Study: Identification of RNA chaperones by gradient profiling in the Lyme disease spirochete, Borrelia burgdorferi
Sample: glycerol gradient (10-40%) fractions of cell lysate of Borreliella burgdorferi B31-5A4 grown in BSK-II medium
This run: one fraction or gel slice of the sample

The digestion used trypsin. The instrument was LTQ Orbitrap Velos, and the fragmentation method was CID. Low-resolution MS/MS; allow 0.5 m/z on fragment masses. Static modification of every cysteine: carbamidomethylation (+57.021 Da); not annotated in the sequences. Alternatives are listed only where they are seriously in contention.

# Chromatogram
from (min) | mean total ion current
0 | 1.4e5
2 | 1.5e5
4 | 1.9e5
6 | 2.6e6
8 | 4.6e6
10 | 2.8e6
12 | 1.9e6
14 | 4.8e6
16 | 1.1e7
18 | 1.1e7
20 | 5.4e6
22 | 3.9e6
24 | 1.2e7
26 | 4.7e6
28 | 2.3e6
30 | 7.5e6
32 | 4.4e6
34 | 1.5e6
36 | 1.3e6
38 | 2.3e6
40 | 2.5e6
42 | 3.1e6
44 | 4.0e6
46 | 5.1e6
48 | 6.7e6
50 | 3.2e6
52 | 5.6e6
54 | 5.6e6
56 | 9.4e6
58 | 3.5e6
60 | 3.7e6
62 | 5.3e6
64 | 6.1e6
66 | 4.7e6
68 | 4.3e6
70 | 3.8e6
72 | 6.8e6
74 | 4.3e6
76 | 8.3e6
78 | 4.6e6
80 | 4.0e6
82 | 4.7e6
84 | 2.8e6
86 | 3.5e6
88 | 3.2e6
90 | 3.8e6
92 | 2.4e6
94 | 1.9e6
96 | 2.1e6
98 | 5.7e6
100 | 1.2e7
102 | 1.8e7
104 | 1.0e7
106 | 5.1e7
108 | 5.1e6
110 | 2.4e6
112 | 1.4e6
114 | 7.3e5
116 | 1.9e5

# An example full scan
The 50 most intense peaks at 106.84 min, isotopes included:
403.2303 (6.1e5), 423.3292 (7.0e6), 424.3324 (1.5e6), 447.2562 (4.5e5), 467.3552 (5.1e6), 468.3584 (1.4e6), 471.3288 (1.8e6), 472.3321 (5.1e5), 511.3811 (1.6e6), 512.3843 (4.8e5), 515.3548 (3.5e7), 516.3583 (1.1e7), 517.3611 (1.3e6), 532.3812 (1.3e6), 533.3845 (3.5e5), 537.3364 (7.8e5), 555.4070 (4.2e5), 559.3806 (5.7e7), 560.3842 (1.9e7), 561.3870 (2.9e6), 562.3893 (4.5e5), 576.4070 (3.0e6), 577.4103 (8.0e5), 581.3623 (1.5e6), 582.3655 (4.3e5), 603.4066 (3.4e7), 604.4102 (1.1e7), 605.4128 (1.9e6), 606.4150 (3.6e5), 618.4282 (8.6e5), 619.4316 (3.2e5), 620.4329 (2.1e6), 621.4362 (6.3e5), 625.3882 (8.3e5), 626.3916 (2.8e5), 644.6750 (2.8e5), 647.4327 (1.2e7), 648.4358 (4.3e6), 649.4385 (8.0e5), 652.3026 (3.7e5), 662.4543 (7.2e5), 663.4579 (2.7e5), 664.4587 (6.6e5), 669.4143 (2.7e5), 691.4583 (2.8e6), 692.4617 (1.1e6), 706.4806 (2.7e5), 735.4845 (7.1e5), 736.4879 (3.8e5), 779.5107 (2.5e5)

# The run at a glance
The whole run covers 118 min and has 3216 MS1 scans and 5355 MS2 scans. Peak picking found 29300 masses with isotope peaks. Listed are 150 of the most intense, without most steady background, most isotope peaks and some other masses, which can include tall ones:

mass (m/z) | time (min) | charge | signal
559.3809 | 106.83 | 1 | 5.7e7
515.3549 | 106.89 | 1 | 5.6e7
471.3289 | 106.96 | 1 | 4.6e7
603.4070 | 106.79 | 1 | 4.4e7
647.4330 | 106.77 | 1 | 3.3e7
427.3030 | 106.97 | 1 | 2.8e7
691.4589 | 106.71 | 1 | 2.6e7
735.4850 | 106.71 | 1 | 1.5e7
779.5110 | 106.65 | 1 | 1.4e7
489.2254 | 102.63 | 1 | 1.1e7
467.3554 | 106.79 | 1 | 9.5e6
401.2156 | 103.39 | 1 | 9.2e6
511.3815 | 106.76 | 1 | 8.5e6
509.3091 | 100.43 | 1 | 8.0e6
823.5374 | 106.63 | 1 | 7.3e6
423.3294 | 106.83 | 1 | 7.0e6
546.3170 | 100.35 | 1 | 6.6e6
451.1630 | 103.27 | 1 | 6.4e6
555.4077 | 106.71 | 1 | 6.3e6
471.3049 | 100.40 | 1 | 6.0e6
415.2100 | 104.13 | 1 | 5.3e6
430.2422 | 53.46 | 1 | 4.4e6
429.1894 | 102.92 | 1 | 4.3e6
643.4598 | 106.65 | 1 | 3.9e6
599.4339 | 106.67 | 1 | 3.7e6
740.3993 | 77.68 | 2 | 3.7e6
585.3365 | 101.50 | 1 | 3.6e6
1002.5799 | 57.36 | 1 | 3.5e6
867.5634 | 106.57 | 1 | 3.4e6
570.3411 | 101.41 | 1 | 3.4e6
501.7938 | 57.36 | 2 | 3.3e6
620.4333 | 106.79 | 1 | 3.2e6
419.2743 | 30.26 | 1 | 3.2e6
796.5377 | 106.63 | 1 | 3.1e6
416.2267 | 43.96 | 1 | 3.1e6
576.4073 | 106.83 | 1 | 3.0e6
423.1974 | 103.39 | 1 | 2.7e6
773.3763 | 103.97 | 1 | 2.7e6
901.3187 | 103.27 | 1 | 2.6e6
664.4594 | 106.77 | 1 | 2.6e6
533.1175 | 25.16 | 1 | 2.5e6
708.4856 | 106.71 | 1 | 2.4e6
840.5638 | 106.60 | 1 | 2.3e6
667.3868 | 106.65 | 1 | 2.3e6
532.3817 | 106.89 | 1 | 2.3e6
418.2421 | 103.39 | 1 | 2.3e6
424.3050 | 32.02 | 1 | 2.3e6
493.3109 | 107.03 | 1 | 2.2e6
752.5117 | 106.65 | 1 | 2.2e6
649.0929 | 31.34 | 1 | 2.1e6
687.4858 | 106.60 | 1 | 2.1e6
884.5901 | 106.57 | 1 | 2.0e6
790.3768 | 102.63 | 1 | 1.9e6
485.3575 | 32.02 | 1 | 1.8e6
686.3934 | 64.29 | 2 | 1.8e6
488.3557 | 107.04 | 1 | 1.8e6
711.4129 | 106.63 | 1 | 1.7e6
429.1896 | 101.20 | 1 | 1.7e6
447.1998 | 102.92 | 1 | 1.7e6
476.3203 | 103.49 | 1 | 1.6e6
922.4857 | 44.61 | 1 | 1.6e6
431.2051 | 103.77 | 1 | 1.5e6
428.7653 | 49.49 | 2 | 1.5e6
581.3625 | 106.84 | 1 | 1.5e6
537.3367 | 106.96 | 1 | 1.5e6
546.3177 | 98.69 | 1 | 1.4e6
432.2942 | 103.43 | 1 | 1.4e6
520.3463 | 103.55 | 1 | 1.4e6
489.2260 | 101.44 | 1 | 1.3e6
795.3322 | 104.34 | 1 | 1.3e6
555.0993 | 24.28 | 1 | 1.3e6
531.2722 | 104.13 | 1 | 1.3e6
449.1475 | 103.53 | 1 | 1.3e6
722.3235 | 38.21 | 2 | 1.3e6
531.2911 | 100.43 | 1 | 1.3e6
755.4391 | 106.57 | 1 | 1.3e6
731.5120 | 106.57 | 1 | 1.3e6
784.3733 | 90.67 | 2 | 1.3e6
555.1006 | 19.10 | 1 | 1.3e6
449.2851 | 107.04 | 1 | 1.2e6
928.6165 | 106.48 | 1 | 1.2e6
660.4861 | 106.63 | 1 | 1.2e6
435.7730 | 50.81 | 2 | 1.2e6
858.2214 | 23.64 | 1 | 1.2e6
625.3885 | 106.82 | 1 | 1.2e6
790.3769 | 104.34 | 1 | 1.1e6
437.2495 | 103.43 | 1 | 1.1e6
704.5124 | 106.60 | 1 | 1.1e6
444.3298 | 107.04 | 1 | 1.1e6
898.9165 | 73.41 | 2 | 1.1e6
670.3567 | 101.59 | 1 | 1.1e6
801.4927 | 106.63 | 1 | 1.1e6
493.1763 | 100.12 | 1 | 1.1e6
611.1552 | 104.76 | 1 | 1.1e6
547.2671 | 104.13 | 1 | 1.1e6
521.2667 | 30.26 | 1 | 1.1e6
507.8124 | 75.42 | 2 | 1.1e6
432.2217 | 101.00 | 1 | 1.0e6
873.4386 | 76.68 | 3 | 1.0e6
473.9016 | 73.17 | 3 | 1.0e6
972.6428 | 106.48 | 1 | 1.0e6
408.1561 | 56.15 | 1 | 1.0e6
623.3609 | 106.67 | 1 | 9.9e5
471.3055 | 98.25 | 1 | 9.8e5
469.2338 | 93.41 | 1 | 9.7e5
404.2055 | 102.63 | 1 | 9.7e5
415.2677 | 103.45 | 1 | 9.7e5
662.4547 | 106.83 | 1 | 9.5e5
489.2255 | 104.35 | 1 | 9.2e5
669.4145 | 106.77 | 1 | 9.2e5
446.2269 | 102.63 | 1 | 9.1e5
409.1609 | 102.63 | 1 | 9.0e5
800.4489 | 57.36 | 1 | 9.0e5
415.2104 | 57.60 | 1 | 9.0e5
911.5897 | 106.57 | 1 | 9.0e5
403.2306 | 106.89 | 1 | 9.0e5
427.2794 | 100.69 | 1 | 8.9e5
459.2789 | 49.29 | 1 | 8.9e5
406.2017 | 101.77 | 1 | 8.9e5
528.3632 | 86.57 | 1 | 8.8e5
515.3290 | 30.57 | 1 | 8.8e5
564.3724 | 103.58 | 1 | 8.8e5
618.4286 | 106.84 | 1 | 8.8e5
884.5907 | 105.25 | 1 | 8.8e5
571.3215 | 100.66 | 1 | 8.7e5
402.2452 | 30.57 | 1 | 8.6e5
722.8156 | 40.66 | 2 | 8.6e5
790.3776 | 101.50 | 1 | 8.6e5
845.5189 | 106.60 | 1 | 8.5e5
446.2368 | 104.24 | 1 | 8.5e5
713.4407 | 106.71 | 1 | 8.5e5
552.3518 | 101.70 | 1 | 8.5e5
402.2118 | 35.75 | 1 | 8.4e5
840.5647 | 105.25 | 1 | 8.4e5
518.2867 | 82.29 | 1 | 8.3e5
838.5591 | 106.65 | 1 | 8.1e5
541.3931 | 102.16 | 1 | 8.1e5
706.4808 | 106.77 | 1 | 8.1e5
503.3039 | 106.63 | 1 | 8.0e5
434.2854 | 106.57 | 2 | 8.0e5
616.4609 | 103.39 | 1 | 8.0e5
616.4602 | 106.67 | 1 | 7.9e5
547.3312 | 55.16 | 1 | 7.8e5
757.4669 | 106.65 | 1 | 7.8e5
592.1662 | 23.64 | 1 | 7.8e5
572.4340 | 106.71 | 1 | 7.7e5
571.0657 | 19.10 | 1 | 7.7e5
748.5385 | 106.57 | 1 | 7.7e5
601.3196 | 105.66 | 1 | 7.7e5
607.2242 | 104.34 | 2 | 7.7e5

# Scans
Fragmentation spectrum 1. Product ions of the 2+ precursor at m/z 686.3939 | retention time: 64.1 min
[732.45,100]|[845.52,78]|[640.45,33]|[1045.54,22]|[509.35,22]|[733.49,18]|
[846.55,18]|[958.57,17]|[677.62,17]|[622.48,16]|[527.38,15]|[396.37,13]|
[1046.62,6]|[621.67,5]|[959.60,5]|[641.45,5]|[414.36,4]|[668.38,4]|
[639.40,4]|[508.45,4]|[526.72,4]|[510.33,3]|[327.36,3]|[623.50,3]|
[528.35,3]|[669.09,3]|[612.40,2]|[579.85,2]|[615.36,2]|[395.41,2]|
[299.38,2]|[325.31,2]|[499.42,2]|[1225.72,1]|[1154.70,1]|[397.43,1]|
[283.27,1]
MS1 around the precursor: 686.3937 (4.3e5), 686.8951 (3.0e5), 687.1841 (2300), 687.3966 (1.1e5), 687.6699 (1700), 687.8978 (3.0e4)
Explained peaks: 732.45 -> y8; 845.52 -> y9 +I; 958.57 -> y10 +I; 1045.54 -> y11 +S; 579.85 -> y12 2+ +L; 615.36 -> y13 2+ +A; 327.36 -> b4; 414.36 -> b5 +S; 527.38 -> b6 +I; 640.45 -> b7 +I; 1154.70 -> b13; 1225.72 -> b14 +A; 396.37 -> b5-H2O; 509.35 -> b6-H2O; 622.48 -> b7-H2O; 499.42 -> a6; 612.40 -> a7; 677.62 -> parent-H2O 2+; 397.43 -> b5-H2O M+1; 528.35 -> b6 M+1; 623.50 -> b7-H2O M+1; 641.45 -> b7 M+1; 733.49 -> y8 M+1; 846.55 -> y9 M+1; 959.60 -> y10 M+1; 1046.62 -> y11 M+1
Shortlist:
* AAALSIIPTSTGAAK (secure)
Protein: Glyceraldehyde-3-phosphate dehydrogenase (gap, P46795)

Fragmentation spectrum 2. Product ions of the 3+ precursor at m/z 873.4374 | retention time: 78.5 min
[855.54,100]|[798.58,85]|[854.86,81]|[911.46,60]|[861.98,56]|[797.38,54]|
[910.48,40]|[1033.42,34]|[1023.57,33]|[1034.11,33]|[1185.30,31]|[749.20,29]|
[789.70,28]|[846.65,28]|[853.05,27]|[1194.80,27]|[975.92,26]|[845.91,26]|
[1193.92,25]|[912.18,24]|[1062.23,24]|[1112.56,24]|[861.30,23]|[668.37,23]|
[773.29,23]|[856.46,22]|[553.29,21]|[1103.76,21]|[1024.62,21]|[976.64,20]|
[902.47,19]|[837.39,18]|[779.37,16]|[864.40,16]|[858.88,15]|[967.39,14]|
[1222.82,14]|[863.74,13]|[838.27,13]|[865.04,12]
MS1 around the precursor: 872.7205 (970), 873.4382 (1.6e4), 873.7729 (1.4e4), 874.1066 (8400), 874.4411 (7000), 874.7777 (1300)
Explained peaks: 553.29 -> y5; 668.37 -> y6 +D; 797.38 -> y7 +E; 910.48 -> y8 +L; 1023.57 -> y9 +I; 749.20 -> b14 2+; 798.58 -> b15 2+ +V; 854.86 -> b16 2+ +I; 911.46 -> b17 2+ +L; 975.92 -> b18 2+ +E; 1033.42 -> b19 2+ +D; 1062.23 -> b20 2+ +G; 1112.56 -> b21 2+ +T; 1222.82 -> b23 2+ +YG; 779.37 -> y7-H2O; 1103.76 -> b21-H2O 2+; 1185.30 -> b22-H2O 2+; 1024.62 -> y9 M+1
Shortlist:
* QIIDSRGNPTVEADVILEDGTYGR (probable)
Protein: Enolase (eno, O51312)

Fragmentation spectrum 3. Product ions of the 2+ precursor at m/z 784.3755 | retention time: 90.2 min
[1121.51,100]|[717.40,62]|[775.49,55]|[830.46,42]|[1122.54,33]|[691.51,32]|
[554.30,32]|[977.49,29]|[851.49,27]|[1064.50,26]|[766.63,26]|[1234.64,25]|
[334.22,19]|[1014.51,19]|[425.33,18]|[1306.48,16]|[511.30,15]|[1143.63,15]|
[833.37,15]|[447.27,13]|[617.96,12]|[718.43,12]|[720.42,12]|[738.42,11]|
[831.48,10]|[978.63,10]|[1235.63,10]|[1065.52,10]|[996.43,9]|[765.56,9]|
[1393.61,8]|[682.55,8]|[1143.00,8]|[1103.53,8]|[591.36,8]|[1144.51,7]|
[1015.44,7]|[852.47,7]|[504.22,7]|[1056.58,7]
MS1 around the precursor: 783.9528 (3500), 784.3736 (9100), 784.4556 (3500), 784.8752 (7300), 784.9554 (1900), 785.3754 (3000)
Explained peaks: 425.33 -> y3 +YSR; 554.30 -> y4 +E; 717.40 -> y5 +Y; 830.46 -> y6 +L; 977.49 -> y7 +F; 1064.50 -> y8 +S; 1121.51 -> y9 +G; 1234.64 -> y10 +L; 617.96 -> y10 2+; 691.51 -> y11 2+ +F; 334.22 -> b3 +DAF; 447.27 -> b4 +L; 504.22 -> b5 +G; 591.36 -> b6 +S; 738.42 -> b7 +F; 851.49 -> b8 +L; 1014.51 -> b9 +Y; 1143.63 -> b10 +E; 1393.61 -> b12 +YS; 1103.53 -> y9-H2O; 682.55 -> y11-H2O 2+; 720.42 -> b7-H2O; 833.37 -> b8-H2O; 775.49 -> parent-H2O 2+; 718.43 -> y5 M+1; 831.48 -> y6 M+1; 852.47 -> b8 M+1; 978.63 -> y7 M+1; 1015.44 -> b9 M+1; 1065.52 -> y8 M+1; 1122.54 -> y9 M+1; 1144.51 -> b10 M+1; 1235.63 -> y10 M+1
Shortlist:
* DAFLGSFLYEYSR (secure)
Protein: Albumin (ALB, P02769, Bos taurus), a common contaminant

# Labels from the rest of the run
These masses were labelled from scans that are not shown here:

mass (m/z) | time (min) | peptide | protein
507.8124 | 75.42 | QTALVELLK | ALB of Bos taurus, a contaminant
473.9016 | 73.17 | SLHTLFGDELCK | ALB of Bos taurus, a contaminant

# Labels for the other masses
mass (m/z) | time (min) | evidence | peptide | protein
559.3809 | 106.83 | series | probably a PEG-type polymer or detergent, one of a series with steps of C2H4O | -
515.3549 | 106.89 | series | probably a PEG-type polymer or detergent, one of a series with steps of C2H4O | -
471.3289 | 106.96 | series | probably a PEG-type polymer or detergent, one of a series with steps of C2H4O | -
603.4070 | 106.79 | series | probably a PEG-type polymer or detergent, one of a series with steps of C2H4O | -
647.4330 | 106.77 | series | probably a PEG-type polymer or detergent, one of a series with steps of C2H4O | -
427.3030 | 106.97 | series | probably a PEG-type polymer or detergent, one of a series with steps of C2H4O | -
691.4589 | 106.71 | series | probably a PEG-type polymer or detergent, one of a series with steps of C2H4O | -
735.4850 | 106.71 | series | probably a PEG-type polymer or detergent, one of a series with steps of C2H4O | -
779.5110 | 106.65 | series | probably a PEG-type polymer or detergent, one of a series with steps of C2H4O | -
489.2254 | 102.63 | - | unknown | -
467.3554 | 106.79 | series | probably a PEG-type polymer or detergent, one of a series with steps of C2H4O | -
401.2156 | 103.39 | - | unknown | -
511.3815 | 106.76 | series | probably a PEG-type polymer or detergent, one of a series with steps of C2H4O | -
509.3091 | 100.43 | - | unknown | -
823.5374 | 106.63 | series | probably a PEG-type polymer or detergent, one of a series with steps of C2H4O | -
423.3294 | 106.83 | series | probably a PEG-type polymer or detergent, one of a series with steps of C2H4O | -
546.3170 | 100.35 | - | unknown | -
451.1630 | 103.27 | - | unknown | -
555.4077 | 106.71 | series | probably a PEG-type polymer or detergent, one of a series with steps of C2H4O | -
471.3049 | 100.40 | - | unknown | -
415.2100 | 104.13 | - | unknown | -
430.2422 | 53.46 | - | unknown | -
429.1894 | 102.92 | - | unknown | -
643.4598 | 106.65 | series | probably a PEG-type polymer or detergent, one of a series with steps of C2H4O | -
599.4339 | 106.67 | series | probably a PEG-type polymer or detergent, one of a series with steps of C2H4O | -
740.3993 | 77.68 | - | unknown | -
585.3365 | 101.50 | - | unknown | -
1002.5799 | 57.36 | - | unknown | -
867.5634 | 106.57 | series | probably a PEG-type polymer or detergent, one of a series with steps of C2H4O | -
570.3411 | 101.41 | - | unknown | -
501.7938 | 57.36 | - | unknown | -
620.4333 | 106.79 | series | probably a PEG-type polymer or detergent, one of a series with steps of C2H4O | -
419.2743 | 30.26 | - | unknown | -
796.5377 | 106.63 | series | probably a PEG-type polymer or detergent, one of a series with steps of C2H4O | -
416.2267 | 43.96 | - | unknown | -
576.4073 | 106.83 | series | probably a PEG-type polymer or detergent, one of a series with steps of C2H4O | -
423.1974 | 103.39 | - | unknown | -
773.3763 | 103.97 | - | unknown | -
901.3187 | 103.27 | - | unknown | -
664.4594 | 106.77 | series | probably a PEG-type polymer or detergent, one of a series with steps of C2H4O | -
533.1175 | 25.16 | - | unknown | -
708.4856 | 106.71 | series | probably a PEG-type polymer or detergent, one of a series with steps of C2H4O | -
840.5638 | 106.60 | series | probably a PEG-type polymer or detergent, one of a series with steps of C2H4O | -
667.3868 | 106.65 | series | probably a PEG-type polymer or detergent, one of a series with steps of C2H4O | -
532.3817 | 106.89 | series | probably a PEG-type polymer or detergent, one of a series with steps of C2H4O | -
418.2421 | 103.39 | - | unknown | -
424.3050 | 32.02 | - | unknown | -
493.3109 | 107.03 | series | probably a PEG-type polymer or detergent, one of a series with steps of C2H4O | -
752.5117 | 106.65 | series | probably a PEG-type polymer or detergent, one of a series with steps of C2H4O | -
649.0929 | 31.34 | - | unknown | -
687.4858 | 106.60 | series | probably a PEG-type polymer or detergent, one of a series with steps of C2H4O | -
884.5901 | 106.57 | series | probably a PEG-type polymer or detergent, one of a series with steps of C2H4O | -
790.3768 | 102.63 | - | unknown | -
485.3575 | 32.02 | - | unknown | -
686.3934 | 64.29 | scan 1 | AAALSIIPTSTGAAK | gap
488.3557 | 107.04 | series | probably a PEG-type polymer or detergent, one of a series with steps of C2H4O | -
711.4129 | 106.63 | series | probably a PEG-type polymer or detergent, one of a series with steps of C2H4O | -
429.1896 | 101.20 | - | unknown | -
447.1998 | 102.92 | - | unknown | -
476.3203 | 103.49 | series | probably a PEG-type polymer or detergent, one of a series with steps of C2H4O | -
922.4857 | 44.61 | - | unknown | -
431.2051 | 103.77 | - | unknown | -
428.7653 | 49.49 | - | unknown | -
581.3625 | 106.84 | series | probably a PEG-type polymer or detergent, one of a series with steps of C2H4O | -
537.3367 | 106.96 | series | probably a PEG-type polymer or detergent, one of a series with steps of C2H4O | -
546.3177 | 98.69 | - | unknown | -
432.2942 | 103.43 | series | probably a PEG-type polymer or detergent, one of a series with steps of C2H4O | -
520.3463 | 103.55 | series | probably a PEG-type polymer or detergent, one of a series with steps of C2H4O | -
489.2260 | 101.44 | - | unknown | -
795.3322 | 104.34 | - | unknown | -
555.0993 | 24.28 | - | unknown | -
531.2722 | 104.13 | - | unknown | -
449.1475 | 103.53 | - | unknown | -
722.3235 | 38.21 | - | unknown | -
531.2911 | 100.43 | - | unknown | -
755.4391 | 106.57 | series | probably a PEG-type polymer or detergent, one of a series with steps of C2H4O | -
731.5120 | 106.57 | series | probably a PEG-type polymer or detergent, one of a series with steps of C2H4O | -
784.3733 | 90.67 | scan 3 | DAFLGSFLYEYSR | ALB of Bos taurus, a contaminant
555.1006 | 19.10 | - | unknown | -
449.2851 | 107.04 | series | probably a PEG-type polymer or detergent, one of a series with steps of C2H4O | -
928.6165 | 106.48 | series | probably a PEG-type polymer or detergent, one of a series with steps of C2H4O | -
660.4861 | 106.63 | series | probably a PEG-type polymer or detergent, one of a series with steps of C2H4O | -
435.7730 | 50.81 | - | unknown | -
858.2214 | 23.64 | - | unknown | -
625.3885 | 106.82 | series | probably a PEG-type polymer or detergent, one of a series with steps of C2H4O | -
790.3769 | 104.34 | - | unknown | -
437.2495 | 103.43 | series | probably a PEG-type polymer or detergent, one of a series with steps of C2H4O | -
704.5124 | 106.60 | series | probably a PEG-type polymer or detergent, one of a series with steps of C2H4O | -
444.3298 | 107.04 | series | probably a PEG-type polymer or detergent, one of a series with steps of C2H4O | -
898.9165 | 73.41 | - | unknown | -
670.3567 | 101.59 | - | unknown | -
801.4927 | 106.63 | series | probably a PEG-type polymer or detergent, one of a series with steps of C2H4O | -
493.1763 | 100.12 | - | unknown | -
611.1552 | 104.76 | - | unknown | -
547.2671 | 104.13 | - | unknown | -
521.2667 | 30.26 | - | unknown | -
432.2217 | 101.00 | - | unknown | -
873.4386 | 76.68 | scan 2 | QIIDSRGNPTVEADVILEDGTYGR | eno
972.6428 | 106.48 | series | probably a PEG-type polymer or detergent, one of a series with steps of C2H4O | -
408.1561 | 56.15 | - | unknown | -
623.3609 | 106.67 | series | probably a PEG-type polymer or detergent, one of a series with steps of C2H4O | -
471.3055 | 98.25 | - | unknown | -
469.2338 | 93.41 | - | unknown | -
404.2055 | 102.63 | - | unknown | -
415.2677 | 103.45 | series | probably a PEG-type polymer or detergent, one of a series with steps of C2H4O | -
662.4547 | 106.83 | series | probably a PEG-type polymer or detergent, one of a series with steps of C2H4O | -
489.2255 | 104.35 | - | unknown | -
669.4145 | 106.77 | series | probably a PEG-type polymer or detergent, one of a series with steps of C2H4O | -
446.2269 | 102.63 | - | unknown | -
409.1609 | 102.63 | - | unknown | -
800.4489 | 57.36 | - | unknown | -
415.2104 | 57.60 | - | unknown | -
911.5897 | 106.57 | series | probably a PEG-type polymer or detergent, one of a series with steps of C2H4O | -
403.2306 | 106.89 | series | probably a PEG-type polymer or detergent, one of a series with steps of C2H4O | -
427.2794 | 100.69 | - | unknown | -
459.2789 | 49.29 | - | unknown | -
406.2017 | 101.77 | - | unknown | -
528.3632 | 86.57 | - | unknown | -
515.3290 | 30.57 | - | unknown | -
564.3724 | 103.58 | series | probably a PEG-type polymer or detergent, one of a series with steps of C2H4O | -
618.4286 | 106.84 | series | probably a PEG-type polymer or detergent, one of a series with steps of C2H4O | -
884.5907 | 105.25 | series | probably a PEG-type polymer or detergent, one of a series with steps of C2H4O | -
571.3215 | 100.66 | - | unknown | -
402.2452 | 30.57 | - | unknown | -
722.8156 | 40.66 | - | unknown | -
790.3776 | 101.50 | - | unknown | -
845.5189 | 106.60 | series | probably a PEG-type polymer or detergent, one of a series with steps of C2H4O | -
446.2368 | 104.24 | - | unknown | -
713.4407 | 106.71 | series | probably a PEG-type polymer or detergent, one of a series with steps of C2H4O | -
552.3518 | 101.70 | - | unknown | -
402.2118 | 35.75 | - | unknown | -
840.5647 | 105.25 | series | probably a PEG-type polymer or detergent, one of a series with steps of C2H4O | -
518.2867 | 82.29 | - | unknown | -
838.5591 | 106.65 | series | probably a PEG-type polymer or detergent, one of a series with steps of C2H4O | -
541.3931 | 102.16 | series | probably a PEG-type polymer or detergent, one of a series with steps of C2H4O | -
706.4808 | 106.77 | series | probably a PEG-type polymer or detergent, one of a series with steps of C2H4O | -
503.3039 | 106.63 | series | probably a PEG-type polymer or detergent, one of a series with steps of C2H4O | -
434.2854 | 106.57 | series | probably a PEG-type polymer or detergent, one of a series with steps of C2H4O | -
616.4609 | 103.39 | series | probably a PEG-type polymer or detergent, one of a series with steps of C2H4O | -
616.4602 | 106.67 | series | probably a PEG-type polymer or detergent, one of a series with steps of C2H4O | -
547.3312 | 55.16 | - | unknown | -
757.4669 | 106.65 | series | probably a PEG-type polymer or detergent, one of a series with steps of C2H4O | -
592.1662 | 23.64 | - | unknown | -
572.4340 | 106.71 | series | probably a PEG-type polymer or detergent, one of a series with steps of C2H4O | -
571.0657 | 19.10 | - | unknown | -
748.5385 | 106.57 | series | probably a PEG-type polymer or detergent, one of a series with steps of C2H4O | -
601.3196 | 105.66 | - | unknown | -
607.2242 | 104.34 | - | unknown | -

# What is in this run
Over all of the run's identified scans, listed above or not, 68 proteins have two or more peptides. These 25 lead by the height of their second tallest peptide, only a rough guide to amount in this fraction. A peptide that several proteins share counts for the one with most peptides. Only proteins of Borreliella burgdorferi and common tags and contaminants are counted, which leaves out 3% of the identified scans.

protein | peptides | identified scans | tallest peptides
Albumin (ALB, P02769, Bos taurus), a common contaminant | 146 | 267 | 1.6e6 1.4e6 1.4e6
Enolase (eno, O51312) | 50 | 93 | 1.0e6 5.1e5 3.2e5
Glyceraldehyde-3-phosphate dehydrogenase (gap, P46795) | 32 | 52 | 1.8e6 2.9e5 2.7e5
Chaperonin GroEL (groEL, P0C923) | 60 | 101 | 2.5e5 2.5e5 2.0e5
Outer surface protein A (ospA, P0CL66) | 20 | 28 | 2.8e5 2.1e5 5.3e4
Co-chaperonin GroES (groES, O51683) | 8 | 10 | 3.1e5 2.0e5 9.8e4
Transthyretin (TTR, O46375, Bos taurus), a common contaminant | 11 | 20 | 3.8e5 1.2e5 7.7e4
SIMPL domain-containing protein (BB_K13, O50817) | 7 | 7 | 1.1e5 1.0e5 6.8e4
DNA-directed RNA polymerase subunit beta (rpoB, Q59191) | 32 | 45 | 9.7e4 9.6e4 7.9e4
RNA-binding protein KhpA (khpA, O51639) | 8 | 13 | 1.4e5 9.0e4 5.3e4
Pyruvate kinase (pyk, O51323) | 17 | 24 | 1.6e5 8.7e4 7.8e4
Flagellar filament 41 kDa core protein (fla, P11089) | 10 | 16 | 1.3e5 8.4e4 2.3e4
DNA-directed RNA polymerase subunit alpha (rpoA, O51455) | 15 | 24 | 8.4e4 8.2e4 6.3e4
Elongation factor Tu (tuf, P50062) | 12 | 17 | 1.3e5 8.2e4 3.9e4
DNA-directed RNA polymerase subunit beta' (rpoC, O51349) | 28 | 31 | 2.8e5 7.7e4 4.6e4
Chaperone protein DnaK (dnaK, P0C922) | 23 | 29 | 7.7e4 7.2e4 5.3e4
Probable M18 family aminopeptidase 1 (apeA, P0C925) | 18 | 24 | 2.6e5 6.8e4 3.4e4
Probable M18 family aminopeptidase 2 (apeB, O51572) | 6 | 6 | 1.3e5 6.0e4 1.5e4
Polyribonucleotide nucleotidyltransferase (pnp, O51745) | 12 | 15 | 1.1e5 5.5e4 2.5e4
DNA gyrase subunit A (gyrA, O51396) | 7 | 8 | 6.8e4 5.4e4 1.9e4
Neutrophil activating protein A (NapA) (napA, O51633) | 11 | 17 | 9.1e4 5.1e4 4.3e4
C4-type zinc ribbon domain-containing protein (BB_0713, O51655) | 15 | 22 | 6.3e4 4.6e4 3.1e4
Periplasmic serine protease DO (BB_0104, O51131) | 10 | 11 | 4.2e4 4.0e4 2.1e4
Keratin, type II cytoskeletal 1 (KRT1, P04264, Homo sapiens), a common contaminant | 8 | 8 | 6.3e4 3.9e4 1.9e4
Small ribosomal subunit protein uS10 (rpsJ, P94266) | 4 | 5 | 3.6e4 3.6e4 3.2e4